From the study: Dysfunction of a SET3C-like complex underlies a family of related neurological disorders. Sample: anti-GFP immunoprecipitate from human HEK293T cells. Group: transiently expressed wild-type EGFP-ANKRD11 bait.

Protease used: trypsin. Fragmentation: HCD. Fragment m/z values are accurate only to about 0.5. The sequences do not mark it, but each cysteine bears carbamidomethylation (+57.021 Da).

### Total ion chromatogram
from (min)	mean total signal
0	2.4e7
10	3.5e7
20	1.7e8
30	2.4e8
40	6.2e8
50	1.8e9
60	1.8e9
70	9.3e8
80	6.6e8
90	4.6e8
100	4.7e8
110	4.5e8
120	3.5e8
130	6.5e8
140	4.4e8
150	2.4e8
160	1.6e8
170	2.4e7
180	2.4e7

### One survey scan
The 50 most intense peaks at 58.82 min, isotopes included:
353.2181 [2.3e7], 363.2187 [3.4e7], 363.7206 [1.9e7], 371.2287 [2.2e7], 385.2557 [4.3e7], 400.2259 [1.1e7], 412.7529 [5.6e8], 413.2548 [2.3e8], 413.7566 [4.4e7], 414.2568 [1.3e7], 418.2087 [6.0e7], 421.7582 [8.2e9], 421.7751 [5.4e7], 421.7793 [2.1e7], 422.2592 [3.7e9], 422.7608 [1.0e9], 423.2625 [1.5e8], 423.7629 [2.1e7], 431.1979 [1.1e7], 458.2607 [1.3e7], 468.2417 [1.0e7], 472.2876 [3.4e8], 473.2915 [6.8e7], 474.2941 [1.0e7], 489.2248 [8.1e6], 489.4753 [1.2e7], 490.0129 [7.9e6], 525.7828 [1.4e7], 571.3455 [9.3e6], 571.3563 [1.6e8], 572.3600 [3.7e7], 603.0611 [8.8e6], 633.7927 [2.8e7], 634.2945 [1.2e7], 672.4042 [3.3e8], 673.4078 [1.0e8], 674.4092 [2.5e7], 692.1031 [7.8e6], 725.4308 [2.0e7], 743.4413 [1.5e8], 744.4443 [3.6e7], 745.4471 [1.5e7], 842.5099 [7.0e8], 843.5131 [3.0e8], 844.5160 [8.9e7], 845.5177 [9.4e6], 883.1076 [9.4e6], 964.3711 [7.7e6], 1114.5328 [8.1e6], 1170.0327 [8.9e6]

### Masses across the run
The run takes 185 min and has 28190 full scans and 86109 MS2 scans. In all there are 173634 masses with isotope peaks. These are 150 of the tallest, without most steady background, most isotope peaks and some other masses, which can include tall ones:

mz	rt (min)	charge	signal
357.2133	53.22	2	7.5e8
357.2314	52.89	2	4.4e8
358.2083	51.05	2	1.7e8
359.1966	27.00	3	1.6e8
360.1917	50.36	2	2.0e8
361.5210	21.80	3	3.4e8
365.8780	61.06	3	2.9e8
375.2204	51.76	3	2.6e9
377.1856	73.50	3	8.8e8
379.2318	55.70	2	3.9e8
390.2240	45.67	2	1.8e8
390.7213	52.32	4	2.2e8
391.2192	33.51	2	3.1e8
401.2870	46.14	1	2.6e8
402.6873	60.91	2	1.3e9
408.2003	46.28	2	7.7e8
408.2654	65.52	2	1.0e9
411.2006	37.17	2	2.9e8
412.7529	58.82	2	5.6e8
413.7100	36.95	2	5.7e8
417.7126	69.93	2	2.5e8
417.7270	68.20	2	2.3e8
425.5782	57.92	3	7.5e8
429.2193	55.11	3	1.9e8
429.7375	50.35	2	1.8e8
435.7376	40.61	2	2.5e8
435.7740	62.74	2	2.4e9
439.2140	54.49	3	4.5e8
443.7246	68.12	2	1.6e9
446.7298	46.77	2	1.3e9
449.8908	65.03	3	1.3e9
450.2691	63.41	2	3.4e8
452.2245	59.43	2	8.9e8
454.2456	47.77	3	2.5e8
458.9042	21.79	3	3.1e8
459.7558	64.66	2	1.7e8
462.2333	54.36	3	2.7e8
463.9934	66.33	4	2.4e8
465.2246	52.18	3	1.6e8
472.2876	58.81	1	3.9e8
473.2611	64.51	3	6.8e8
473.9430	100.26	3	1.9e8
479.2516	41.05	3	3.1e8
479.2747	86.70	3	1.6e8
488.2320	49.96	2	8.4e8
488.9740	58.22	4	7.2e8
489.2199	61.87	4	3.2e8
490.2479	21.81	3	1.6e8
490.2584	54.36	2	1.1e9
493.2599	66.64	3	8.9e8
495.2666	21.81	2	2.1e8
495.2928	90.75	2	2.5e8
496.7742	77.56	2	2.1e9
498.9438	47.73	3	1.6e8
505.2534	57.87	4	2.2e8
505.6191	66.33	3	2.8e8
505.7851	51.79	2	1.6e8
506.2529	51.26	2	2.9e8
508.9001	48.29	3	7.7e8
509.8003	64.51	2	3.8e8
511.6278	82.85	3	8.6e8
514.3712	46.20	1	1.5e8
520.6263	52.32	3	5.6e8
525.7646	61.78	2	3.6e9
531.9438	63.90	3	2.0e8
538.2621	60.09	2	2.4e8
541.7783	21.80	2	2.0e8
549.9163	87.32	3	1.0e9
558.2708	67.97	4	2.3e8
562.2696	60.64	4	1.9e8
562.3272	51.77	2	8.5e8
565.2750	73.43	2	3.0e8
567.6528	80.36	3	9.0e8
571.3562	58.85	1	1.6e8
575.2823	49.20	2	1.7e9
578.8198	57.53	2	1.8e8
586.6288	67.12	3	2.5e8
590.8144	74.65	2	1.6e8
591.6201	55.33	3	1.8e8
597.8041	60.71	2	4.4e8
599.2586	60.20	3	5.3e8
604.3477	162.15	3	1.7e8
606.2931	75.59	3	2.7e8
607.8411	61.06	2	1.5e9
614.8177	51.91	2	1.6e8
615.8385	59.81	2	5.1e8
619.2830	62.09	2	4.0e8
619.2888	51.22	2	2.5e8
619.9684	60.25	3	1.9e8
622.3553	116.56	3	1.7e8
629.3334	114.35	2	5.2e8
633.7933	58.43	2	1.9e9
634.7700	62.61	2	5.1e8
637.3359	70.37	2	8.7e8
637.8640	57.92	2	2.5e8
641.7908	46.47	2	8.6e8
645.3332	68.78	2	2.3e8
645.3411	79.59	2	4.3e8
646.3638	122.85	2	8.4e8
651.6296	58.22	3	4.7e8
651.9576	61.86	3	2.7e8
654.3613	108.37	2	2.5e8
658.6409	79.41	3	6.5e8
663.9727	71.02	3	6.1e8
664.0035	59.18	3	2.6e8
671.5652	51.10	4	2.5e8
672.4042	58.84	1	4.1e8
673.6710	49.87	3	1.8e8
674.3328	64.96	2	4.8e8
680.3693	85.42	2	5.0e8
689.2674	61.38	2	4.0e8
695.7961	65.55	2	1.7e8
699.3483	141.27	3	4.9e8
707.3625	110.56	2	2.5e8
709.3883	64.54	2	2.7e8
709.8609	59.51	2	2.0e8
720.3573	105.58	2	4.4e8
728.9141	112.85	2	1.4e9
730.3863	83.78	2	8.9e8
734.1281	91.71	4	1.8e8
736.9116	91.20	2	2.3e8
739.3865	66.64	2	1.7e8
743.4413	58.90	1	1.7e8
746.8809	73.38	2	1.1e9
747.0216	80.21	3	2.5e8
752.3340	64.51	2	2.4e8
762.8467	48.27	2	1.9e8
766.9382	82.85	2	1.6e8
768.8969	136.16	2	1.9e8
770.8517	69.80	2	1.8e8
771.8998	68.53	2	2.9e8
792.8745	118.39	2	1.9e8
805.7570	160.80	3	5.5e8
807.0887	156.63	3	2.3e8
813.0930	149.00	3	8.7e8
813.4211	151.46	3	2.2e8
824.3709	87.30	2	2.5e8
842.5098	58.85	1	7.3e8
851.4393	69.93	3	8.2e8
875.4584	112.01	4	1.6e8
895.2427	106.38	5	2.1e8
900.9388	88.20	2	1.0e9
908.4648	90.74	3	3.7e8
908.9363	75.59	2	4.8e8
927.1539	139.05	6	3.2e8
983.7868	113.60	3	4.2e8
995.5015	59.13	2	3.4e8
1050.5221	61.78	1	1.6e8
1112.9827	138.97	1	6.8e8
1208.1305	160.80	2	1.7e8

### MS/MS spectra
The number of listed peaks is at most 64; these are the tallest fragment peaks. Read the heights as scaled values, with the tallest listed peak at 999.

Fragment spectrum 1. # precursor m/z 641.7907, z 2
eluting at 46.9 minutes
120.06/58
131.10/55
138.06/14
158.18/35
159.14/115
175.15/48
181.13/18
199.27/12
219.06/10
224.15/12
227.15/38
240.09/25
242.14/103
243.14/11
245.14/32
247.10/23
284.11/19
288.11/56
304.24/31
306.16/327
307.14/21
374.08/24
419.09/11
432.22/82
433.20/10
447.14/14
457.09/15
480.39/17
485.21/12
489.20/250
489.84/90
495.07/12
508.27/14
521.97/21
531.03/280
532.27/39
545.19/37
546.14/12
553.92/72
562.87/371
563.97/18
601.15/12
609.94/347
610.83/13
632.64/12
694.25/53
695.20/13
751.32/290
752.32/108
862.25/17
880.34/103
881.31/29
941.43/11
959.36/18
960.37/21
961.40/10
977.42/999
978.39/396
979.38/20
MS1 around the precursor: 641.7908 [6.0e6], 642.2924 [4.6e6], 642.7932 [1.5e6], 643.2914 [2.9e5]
Matched peaks: a2 (131.10), y1-17 (158.18), b2 (159.14), y1 (175.15), b3-18 (288.11), y2 (304.24), b3 (306.16), y3 (432.22), y3 13C (433.20), y8^2 (489.20), y4 (531.03), y9-18^2 (553.92), y9^2 (562.87), y5 (694.25), y5 13C (695.20), y6 (751.32), y7 (880.34), y7 13C (881.31), y8-17 (960.37), y8 (977.42), y8 13C (978.39)
Best match: SAM[+15.9949]PEGYVQER
Probability correct: 0.99

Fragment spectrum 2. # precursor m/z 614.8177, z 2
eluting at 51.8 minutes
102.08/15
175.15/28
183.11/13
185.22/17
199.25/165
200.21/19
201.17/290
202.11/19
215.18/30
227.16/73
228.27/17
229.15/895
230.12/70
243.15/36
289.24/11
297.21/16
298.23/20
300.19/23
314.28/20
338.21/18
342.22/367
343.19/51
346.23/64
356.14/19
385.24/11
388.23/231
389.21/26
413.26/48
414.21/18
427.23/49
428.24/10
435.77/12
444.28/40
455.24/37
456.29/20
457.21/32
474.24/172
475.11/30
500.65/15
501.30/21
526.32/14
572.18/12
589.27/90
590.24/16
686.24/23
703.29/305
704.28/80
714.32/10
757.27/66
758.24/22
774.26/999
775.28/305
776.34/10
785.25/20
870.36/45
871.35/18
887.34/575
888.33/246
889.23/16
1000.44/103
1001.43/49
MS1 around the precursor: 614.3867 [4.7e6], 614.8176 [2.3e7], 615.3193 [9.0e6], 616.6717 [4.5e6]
Matched peaks: y1 (175.15), a2 (201.17), b2 (229.15), a3 (314.28), b3 (342.22), y3 (346.23), a4 (427.23), y8^2 (444.28), b4 (455.24), y4-17 (457.21), y4 (474.24), y4 13C (475.11), b5 (526.32), y5 (589.27), y5 13C (590.24), y6-17 (686.24), y6 (703.29), y6 13C (704.28), y7-17 (757.27), y7-17 13C (758.24), y7 (774.26), y7 13C (775.28), y8-17 (870.36), y8-17 13C (871.35), y8 (887.34), y8 13C (888.33), y9 (1000.44), y9 13C (1001.43)
Best match: VEIIANDQGNR
Probability correct: 0.75
Alternative assignments: VEILANDQGNR - 0.20
The I/L forms fit the peaks equally well.

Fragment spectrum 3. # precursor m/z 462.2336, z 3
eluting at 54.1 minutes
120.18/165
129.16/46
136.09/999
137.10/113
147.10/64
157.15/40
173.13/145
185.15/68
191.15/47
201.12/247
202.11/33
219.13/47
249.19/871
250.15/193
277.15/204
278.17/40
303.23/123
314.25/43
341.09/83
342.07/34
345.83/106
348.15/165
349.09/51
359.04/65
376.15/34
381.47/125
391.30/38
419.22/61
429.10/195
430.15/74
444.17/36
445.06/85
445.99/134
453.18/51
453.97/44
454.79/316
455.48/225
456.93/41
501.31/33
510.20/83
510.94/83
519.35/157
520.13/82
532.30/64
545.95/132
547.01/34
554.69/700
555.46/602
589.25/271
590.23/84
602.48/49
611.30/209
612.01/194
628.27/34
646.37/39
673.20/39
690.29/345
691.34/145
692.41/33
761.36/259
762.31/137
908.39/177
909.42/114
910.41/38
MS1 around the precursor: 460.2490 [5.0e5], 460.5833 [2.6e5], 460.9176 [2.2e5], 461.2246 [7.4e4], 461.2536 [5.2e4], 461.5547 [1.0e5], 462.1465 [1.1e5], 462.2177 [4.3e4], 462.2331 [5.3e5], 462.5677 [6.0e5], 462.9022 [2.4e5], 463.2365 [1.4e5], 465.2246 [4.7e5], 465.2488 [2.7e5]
Matched peaks: imm F (120.18), y1-18 (129.16), imm Y (136.09), y1 (147.10), a2 (249.19), b2 (277.15), y2 (303.23), y6^2 (345.83), b3 (348.15), y7^2 (381.47), y8^2 (454.79), y9-18^2 (510.20), y9^2 (519.35), y4 (532.30), y10-18^2 (545.95), y10^2 (554.69), y5 (589.25), y5 13C (590.23), y6 (690.29), y6 13C (691.34), y7 (761.36), y7 13C (762.31), y8 (908.39), y8 13C (909.42)
Best match: YLAEFATGNDRK
Probability correct: 0.99

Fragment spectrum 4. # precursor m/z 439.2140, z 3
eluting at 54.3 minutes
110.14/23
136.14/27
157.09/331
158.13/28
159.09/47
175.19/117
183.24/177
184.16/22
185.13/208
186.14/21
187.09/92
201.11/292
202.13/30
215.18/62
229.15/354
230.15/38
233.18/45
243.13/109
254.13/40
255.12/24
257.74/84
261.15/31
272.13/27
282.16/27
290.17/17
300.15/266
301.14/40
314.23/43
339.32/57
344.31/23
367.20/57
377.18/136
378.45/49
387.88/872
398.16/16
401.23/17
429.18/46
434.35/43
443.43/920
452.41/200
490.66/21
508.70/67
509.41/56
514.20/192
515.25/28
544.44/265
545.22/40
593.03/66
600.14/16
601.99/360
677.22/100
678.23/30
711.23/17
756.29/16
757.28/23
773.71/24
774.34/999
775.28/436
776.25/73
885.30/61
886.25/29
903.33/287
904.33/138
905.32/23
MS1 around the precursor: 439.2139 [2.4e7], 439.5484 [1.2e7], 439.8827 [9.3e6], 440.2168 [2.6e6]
Matched peaks: imm H (110.14), imm Y (136.14), y1-18 (157.09), y1 (175.19), a2 (201.11), b2 (229.15), y4^2 (257.74), b3-18 (282.16), y2 (290.17), b3 (300.15), y5^2 (339.32), y3 (377.18), y6^2 (387.88), y7-18^2 (443.43), y7^2 (452.41), y8^2 (508.70), y4 (514.20), y4 13C (515.25), y9^2 (544.44), y10^2 (601.99), y5 (677.22), y5 13C (678.23), y6-17 (757.28), y6 (774.34), y6 13C (775.28), y7 (903.33), y7 13C (904.33)
Best match: LDAIEPYHSDR
Probability correct: 0.99

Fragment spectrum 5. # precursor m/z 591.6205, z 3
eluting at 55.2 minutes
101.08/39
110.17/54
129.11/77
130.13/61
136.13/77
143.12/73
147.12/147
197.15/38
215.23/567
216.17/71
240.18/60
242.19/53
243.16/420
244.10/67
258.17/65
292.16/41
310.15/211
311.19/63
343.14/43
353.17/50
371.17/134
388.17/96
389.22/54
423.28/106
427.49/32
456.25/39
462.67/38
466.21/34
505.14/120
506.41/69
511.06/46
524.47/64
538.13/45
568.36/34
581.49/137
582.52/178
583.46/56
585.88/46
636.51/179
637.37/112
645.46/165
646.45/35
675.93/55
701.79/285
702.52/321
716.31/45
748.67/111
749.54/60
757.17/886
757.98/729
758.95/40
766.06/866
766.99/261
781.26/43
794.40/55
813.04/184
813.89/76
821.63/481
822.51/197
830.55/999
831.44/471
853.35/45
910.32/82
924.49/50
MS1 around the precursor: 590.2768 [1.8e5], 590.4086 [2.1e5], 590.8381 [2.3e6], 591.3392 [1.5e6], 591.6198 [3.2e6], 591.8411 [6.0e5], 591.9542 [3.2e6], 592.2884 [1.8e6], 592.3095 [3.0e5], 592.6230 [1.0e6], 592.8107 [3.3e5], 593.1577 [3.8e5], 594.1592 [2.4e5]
Matched peaks: imm H (110.17), y1-18 (129.11), imm Y (136.13), y1 (147.12), a2 (215.23), b2 (243.16), y2-18 (292.16), y2 (310.15), b3-18 (353.17), b3 (371.17), y9^3 (388.17), y3 (423.28), y8^2 (524.47), y9^2 (581.49), y10-18^2 (636.51), y10^2 (645.46), b11^2 (675.93), y11^2 (701.79), y12^2 (766.06), y13-18^2 (821.63), y13^2 (830.55), y7 (910.32)
Best match: IEQLQNHENEDIYK
Probability correct: 0.99

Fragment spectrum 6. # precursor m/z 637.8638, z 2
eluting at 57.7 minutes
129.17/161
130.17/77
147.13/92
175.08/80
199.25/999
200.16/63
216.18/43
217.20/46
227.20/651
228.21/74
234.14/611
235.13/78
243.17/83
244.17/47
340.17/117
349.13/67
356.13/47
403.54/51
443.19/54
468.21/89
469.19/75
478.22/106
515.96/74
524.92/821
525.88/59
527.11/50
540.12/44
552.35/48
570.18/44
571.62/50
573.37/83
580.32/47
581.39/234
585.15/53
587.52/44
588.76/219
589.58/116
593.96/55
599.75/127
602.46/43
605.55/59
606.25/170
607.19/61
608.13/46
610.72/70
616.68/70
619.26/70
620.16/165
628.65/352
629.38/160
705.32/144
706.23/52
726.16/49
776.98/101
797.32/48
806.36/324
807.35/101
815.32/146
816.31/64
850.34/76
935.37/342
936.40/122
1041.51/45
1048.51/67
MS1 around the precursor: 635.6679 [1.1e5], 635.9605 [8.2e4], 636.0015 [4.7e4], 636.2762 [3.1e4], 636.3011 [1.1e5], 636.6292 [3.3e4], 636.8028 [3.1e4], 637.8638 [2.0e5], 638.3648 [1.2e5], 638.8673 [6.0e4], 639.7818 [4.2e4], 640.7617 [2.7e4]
Matched peaks: y1 (147.13), a2 (199.25), y2-18 (216.18), b2 (227.20), y2 (234.14), b3 (340.17), y3 (349.13), y8^2 (468.21), y4 (478.22), y9^2 (524.92), b5-18 (552.35), b5 (570.18), y10^2 (581.39), y5 (606.25), y5 13C (607.19), precursor-18^2 (628.65), y6 (705.32), y6 13C (706.23), b7 (797.32), y7 (806.36), y7 13C (807.35), y8 (935.37), y8 13C (936.40), b9 (1041.51), y9 (1048.51)
Best match: LILETVKEDSK
Probability correct: 0.99

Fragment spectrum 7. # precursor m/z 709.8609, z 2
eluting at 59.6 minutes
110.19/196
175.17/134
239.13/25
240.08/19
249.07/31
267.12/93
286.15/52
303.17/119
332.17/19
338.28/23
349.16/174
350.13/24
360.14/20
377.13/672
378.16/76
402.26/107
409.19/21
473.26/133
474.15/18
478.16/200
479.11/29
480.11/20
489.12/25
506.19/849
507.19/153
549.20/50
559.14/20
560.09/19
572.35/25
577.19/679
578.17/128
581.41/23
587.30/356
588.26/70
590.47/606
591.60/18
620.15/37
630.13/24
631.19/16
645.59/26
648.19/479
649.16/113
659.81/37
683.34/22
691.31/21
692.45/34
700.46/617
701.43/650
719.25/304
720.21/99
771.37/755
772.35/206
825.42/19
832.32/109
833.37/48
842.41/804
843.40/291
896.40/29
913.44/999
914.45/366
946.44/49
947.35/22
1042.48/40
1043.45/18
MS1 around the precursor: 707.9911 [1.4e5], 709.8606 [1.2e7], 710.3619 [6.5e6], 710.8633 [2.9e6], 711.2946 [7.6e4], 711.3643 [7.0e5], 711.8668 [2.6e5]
Matched peaks: imm H (110.19), y1 (175.17), y2-17 (286.15), y2 (303.17), a3 (349.16), b3-17 (360.14), b3 (377.13), b3 13C (378.16), y3 (402.26), y4 (473.26), y4 13C (474.15), a4 (478.16), b4-17 (489.12), b4 (506.19), b4 13C (507.19), a5 (549.20), b5 (577.19), b5 13C (578.17), y5 (587.30), y5 13C (588.26), y11^2 (590.47), a6 (620.15), b6-18 (630.13), b6 (648.19), b6 13C (649.16), y6-17 (683.34), a7 (691.31), y6 (700.46), b7 (719.25), b7 13C (720.21), y7 (771.37), y7 13C (772.35), y8-17 (825.42), b8 (832.32), b8 13C (833.37), y8 (842.41), y8 13C (843.40), y9-17 (896.40), y9 (913.44), y9 13C (914.45), b9 (946.44), b9 13C (947.35), y10 (1042.48), y10 13C (1043.45)
Best match: [-17.0265]-QQHEAAALNAVQR
Probability correct: 0.99

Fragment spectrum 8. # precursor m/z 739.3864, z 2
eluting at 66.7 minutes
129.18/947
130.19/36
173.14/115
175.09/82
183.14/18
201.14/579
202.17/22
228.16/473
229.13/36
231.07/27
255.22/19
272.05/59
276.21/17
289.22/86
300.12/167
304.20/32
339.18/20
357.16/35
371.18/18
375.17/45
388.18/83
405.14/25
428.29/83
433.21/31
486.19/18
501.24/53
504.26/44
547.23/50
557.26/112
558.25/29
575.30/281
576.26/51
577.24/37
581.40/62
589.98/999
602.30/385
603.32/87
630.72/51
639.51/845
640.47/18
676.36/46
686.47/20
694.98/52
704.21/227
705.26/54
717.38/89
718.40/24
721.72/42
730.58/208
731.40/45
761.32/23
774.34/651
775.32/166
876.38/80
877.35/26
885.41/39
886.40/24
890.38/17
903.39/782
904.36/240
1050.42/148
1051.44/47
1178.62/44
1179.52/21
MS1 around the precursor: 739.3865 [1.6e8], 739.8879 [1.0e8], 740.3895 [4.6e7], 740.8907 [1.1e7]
Matched peaks: a2 (173.14), y1 (175.09), b2-18 (183.14), b2 (201.14), y2 (289.22), b3 (300.12), y3-17 (371.18), y3 (388.18), b4 (428.29), y4 (501.24), a5 (547.23), b5-18 (557.26), b5 (575.30), b5 13C (576.26), y10^2 (589.98), y5 (602.30), y5 13C (603.32), y11^2 (639.51), a6 (676.36), b6 or y12^2 (704.21), y6 (717.38), y6 13C (718.40), precursor-18^2 (730.58), b7 (761.32), y7 (774.34), y7 13C (775.32), b8 (876.38), b8 13C (877.35), y8-18 (885.41), y8 (903.39), y8 13C (904.36), y9 (1050.42), y9 13C (1051.44), y10 (1178.62), y10 13C (1179.52)
Best match: AEVKFEGDTLVNR
Probability correct: 0.99

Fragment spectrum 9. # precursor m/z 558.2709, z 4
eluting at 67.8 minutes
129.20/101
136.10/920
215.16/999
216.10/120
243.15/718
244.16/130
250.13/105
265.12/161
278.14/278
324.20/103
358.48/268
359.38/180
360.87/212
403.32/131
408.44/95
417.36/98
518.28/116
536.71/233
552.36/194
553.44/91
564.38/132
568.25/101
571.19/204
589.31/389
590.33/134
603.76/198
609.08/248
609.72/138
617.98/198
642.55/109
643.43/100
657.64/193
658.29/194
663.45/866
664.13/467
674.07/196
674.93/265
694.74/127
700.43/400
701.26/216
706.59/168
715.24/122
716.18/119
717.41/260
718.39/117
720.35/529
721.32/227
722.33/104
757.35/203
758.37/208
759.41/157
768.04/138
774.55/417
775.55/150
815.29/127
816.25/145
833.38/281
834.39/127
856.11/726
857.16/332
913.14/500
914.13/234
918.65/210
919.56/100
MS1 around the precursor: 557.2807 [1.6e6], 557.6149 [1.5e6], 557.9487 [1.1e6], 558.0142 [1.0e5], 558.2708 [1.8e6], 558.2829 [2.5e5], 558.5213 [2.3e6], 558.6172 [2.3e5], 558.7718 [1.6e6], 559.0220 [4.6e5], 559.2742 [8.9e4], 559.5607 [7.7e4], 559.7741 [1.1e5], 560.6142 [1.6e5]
Matched peaks: imm Y (136.10), a2 (215.16), b2 (243.15), y6^2 (360.87), y3 (403.32), y7^2 (417.36), y4 (518.28), b9^2 (568.25), y5 (589.31), y5 13C (590.33), b10^2 (617.98), y16^3 (663.45), y11^2 (674.07), y12^2 (717.41), y6 (720.35), y6 13C (721.32), y13^2 (774.55), y7 (833.38), y7 13C (834.39), y14^2 (856.11), y15^2 (913.14)
Best match: LEYNYNSHNVYIMADKQK
Probability correct: 0.99

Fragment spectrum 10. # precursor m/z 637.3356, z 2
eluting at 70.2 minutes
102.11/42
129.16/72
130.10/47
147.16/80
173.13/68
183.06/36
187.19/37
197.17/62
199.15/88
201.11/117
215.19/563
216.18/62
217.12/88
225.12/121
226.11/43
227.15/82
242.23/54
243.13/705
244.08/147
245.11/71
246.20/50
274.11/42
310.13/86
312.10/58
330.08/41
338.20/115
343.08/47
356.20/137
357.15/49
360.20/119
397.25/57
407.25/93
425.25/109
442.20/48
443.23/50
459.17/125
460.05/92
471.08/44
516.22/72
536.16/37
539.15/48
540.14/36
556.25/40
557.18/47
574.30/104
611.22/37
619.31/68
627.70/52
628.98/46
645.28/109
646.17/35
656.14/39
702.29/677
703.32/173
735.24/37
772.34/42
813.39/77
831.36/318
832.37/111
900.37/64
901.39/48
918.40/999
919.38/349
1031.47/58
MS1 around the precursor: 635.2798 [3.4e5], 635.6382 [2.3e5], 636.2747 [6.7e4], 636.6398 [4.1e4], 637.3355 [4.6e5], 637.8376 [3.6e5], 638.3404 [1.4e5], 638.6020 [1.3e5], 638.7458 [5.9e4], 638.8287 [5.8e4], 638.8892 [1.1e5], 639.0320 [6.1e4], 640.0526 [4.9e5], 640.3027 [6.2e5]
Matched peaks: a1 (102.11), y1-18 (129.16), y1 (147.16), a2 (215.19), b2-18 (225.12), b2 (243.13), b3-18 (338.20), b3 (356.20), y3 (360.20), y8-18^2 (407.25), b4-18 (425.25), y4-17 (442.20), b4 (443.23), y4 (459.17), y10^2 (516.22), y5-18 (556.25), y5-17 (557.18), y5 (574.30), b6-18 (611.22), y6 (645.28), y6 13C (646.17), y7 (702.29), y7 13C (703.32), y8-18 (813.39), y8 (831.36), y8 13C (832.37), y9-18 (900.37), y9 (918.40), y9 13C (919.38), y10 (1031.47)
Best match: ELISEGADVNVK
Probability correct: 0.99

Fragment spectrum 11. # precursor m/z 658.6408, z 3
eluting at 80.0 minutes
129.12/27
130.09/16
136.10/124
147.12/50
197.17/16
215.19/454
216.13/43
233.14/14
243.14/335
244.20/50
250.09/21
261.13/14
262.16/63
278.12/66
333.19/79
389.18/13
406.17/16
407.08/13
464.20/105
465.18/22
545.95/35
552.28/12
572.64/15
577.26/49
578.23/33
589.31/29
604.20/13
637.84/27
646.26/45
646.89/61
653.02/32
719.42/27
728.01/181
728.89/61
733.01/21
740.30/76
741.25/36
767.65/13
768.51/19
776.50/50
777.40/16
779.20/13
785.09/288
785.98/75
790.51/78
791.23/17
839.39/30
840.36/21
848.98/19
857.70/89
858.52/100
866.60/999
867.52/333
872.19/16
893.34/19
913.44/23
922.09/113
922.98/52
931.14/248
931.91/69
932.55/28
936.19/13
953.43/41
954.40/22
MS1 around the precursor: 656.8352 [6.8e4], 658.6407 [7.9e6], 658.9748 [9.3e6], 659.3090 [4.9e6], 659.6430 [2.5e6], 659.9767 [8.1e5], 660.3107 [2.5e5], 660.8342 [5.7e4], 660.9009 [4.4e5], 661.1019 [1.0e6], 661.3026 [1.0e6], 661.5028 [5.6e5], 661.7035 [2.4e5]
Relative to scan 9, the neutral mass is about 256.15 Da lighter. The peaks in common include scan 9's b2. Shifted by that mass: that scan's y3 to 147.12 (y1 here), y4 to 262.16 (y2 here), y5 to 333.19 (y3 here), y6 to 464.20 (y4 here), y7 to 577.26 (y5 here).
Matched peaks: y1-18 (129.12), imm Y (136.10), y1 (147.12), a2 (215.19), b2 (243.14), y2 (262.16), y3 (333.19), y4 (464.20), y4 13C (465.18), y9^2 (545.95), y5 (577.26), y10^2 (589.31), y11^2 (646.26), y12^2 (728.01), y6 (740.30), y6 13C (741.25), y13^2 (785.09), y7 (839.39), y14-18^2 or y14-17^2 (857.70), y14^2 (866.60), y15-18^2 (922.09), y15^2 (931.14), y8 (953.43), y8 13C (954.40)
Best match: LEYNYNSHNVYIMADK
Probability correct: 0.99

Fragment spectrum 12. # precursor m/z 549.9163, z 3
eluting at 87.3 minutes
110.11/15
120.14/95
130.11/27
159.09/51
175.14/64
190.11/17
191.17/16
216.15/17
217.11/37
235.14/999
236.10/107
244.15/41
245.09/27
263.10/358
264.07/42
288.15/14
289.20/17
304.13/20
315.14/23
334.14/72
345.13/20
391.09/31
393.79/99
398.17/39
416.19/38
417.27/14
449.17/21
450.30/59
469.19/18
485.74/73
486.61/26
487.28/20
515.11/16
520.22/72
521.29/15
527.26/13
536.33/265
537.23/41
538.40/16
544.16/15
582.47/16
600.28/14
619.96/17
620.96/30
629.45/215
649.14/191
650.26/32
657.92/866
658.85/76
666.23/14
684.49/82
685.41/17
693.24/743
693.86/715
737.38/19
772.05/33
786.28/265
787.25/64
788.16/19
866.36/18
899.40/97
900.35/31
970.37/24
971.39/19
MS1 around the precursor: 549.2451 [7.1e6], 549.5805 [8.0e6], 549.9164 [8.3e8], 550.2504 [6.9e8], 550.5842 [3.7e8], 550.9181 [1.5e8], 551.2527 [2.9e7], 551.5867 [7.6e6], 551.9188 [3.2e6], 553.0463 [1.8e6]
Matched peaks: imm F (120.14), imm W (159.09), y1 (175.14), a2 (235.14), b2 (263.10), b3 (334.14), b4 (391.09), y6^2 (393.79), y3 (449.17), y7^2 (450.30), y8^2 (485.74), y4 (520.22), y4 13C (521.29), y9^2 (536.33), y10^2 (629.45), y11^2 (657.92), y12-18^2 (684.49), y12^2 (693.24), y6 (786.28), y6 13C (787.25), y7 (899.40), y7 13C (900.35), y8 (970.37)
Best match: DFAGWTALHEACNR
Probability correct: 0.99

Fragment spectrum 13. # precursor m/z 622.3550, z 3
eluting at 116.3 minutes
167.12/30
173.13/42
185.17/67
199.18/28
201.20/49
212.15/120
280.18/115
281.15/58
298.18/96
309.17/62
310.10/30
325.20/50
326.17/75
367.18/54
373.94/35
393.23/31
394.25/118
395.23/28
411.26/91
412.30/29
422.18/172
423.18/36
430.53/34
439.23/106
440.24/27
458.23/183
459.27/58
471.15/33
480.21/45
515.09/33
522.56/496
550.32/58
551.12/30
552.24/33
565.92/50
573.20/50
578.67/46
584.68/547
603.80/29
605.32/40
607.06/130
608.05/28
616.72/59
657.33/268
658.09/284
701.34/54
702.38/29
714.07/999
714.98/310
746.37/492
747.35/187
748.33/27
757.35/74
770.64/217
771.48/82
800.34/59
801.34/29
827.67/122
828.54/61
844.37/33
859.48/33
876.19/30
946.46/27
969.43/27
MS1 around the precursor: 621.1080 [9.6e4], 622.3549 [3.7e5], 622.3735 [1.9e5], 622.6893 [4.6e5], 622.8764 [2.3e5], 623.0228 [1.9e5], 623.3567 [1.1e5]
Matched peaks: b3 (212.15), a4 (298.18), b4-17 (309.17), b4 (326.17), a5 (411.26), b5-17 (422.18), b5-17 13C (423.18), b5 (439.23), y4 (458.23), y4 13C (459.27), y10^2 (550.32), y5 (573.20), y16^3 (584.68), y11^2 (607.06), y12^2 (657.33), y6 (701.34), y6 13C (702.38), y13^2 (714.07), y14^2 (770.64), y7 (800.34), y7 13C (801.34), y15^2 (827.67), y16^2 (876.19)
Best match: GGPNIITLADIVKDPVSR
Probability correct: 0.99

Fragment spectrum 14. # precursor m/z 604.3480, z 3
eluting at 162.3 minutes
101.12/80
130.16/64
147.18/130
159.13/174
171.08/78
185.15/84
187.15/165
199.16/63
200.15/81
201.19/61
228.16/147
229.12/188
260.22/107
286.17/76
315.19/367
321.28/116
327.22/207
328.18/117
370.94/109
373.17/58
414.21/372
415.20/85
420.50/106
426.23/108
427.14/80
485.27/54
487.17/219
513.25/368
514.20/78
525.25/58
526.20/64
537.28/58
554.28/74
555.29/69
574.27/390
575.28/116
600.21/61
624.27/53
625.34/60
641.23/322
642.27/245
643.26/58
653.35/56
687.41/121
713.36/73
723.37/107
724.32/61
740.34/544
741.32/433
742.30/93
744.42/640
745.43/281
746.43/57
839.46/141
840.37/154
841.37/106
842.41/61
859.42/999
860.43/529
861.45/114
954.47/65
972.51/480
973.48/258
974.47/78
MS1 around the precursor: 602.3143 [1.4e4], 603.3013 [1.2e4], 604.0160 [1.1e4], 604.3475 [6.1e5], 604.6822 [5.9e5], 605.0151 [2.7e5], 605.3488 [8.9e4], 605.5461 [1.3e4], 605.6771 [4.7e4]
Matched peaks: y1 (147.18), a2 (159.13), y3^2 or b2 (187.15), y2 (260.22), b3 (315.19), b6^2 (321.28), y3 (373.17), b4 (414.21), b4 13C (415.20), b8^2 (420.50), a5 (485.27), y4 or y9^2 (487.17), b5 (513.25), b5 13C (514.20), b10-18^2 (525.25), y5 (574.27), y5 13C (575.28), b6-17 (624.27), b6 (641.23), y6 (687.41), b7-17 (723.37), b7-17 13C (724.32), b7 (740.34), y7 (744.42), y7 13C (745.43), b8 (839.46), y8 (859.42), y8 13C (860.43), y9 (972.51), y9 13C (973.48)
Best match: DAQVVQVVLDGLSNILK
Probability correct: 0.99

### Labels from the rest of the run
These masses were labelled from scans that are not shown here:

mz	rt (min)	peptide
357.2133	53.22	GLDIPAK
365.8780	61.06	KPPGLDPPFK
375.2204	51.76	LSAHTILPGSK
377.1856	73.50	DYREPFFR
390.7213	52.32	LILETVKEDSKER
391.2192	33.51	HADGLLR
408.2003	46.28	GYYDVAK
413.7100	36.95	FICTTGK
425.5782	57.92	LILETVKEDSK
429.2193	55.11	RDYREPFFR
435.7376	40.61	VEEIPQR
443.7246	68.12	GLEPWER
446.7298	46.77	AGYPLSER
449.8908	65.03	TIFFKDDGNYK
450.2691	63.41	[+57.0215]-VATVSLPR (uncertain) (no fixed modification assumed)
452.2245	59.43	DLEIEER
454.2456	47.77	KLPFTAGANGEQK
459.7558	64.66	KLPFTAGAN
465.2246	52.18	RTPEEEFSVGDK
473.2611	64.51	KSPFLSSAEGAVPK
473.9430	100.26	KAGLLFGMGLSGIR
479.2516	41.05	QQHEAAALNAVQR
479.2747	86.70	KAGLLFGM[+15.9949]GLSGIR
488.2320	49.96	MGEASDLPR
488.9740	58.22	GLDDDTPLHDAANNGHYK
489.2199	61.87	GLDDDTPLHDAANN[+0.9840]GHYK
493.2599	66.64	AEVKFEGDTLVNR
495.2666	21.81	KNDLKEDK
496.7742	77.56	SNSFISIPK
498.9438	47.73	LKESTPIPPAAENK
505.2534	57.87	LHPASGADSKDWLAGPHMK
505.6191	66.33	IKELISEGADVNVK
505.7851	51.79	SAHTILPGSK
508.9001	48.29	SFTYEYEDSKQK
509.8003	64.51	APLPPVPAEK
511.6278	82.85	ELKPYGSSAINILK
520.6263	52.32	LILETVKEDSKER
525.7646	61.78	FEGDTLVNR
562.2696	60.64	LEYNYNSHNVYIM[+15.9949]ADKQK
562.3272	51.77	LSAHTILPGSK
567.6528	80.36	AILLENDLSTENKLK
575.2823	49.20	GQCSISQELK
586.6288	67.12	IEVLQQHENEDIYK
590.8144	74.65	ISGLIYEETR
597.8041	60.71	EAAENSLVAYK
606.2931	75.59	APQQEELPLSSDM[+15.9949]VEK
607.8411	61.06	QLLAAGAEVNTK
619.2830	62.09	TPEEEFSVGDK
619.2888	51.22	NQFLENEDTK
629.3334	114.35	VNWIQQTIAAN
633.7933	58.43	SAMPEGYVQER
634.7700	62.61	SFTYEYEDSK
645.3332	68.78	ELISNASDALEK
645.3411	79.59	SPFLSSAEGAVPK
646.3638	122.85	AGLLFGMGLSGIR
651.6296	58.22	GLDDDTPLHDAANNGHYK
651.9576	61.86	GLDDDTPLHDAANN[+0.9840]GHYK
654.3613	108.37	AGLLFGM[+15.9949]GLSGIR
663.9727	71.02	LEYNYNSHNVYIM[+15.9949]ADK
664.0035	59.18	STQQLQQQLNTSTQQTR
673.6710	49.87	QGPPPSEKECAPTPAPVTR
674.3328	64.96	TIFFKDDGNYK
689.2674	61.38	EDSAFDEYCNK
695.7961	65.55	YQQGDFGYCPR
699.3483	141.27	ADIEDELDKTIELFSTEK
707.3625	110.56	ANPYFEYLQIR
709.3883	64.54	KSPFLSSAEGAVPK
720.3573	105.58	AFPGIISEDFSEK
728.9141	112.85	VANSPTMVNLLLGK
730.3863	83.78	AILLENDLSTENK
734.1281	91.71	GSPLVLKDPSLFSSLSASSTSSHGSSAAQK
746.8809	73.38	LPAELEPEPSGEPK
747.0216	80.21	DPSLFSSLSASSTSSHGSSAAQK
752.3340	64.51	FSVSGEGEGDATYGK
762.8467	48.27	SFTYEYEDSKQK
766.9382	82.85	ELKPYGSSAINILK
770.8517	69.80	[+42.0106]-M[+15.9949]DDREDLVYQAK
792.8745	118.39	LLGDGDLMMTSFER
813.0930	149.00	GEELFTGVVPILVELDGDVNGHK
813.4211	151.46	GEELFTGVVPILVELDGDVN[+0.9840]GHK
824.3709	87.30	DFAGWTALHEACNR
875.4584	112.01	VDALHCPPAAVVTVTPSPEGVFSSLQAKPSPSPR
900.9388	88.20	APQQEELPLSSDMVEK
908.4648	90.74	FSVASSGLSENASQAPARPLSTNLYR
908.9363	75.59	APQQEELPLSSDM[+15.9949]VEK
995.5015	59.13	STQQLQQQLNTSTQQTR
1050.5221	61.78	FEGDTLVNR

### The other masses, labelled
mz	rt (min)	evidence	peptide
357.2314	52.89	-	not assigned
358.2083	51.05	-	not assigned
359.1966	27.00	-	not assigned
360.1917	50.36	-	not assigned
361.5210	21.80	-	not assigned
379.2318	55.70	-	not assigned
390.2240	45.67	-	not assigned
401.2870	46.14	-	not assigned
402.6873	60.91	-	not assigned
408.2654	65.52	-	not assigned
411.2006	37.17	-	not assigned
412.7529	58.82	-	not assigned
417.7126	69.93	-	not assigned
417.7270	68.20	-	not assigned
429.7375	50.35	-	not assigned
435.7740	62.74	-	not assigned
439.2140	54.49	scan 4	LDAIEPYHSDR
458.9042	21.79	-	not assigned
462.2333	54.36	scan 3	YLAEFATGNDRK
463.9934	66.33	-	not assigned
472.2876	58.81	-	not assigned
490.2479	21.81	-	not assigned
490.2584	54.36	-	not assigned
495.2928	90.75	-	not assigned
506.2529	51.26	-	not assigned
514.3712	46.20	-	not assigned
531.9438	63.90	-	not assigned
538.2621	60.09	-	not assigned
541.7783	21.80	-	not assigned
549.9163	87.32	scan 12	DFAGWTALHEACNR
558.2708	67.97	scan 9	LEYNYNSHNVYIMADKQK
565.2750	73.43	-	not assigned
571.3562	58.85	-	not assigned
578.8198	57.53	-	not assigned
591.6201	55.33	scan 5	IEQLQNHENEDIYK
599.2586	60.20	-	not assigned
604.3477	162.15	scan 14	DAQVVQVVLDGLSNILK
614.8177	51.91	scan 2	VEIIANDQGNR (I or L uncertain)
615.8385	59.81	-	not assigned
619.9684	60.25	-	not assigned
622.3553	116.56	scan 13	GGPNIITLADIVKDPVSR
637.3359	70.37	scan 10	ELISEGADVNVK
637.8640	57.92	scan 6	LILETVKEDSK
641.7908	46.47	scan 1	SAM[+15.9949]PEGYVQER
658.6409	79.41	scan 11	LEYNYNSHNVYIMADK
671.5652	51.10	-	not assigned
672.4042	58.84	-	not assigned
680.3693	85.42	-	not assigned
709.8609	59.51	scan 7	[-17.0265]-QQHEAAALNAVQR
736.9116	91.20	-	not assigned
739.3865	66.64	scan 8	AEVKFEGDTLVNR
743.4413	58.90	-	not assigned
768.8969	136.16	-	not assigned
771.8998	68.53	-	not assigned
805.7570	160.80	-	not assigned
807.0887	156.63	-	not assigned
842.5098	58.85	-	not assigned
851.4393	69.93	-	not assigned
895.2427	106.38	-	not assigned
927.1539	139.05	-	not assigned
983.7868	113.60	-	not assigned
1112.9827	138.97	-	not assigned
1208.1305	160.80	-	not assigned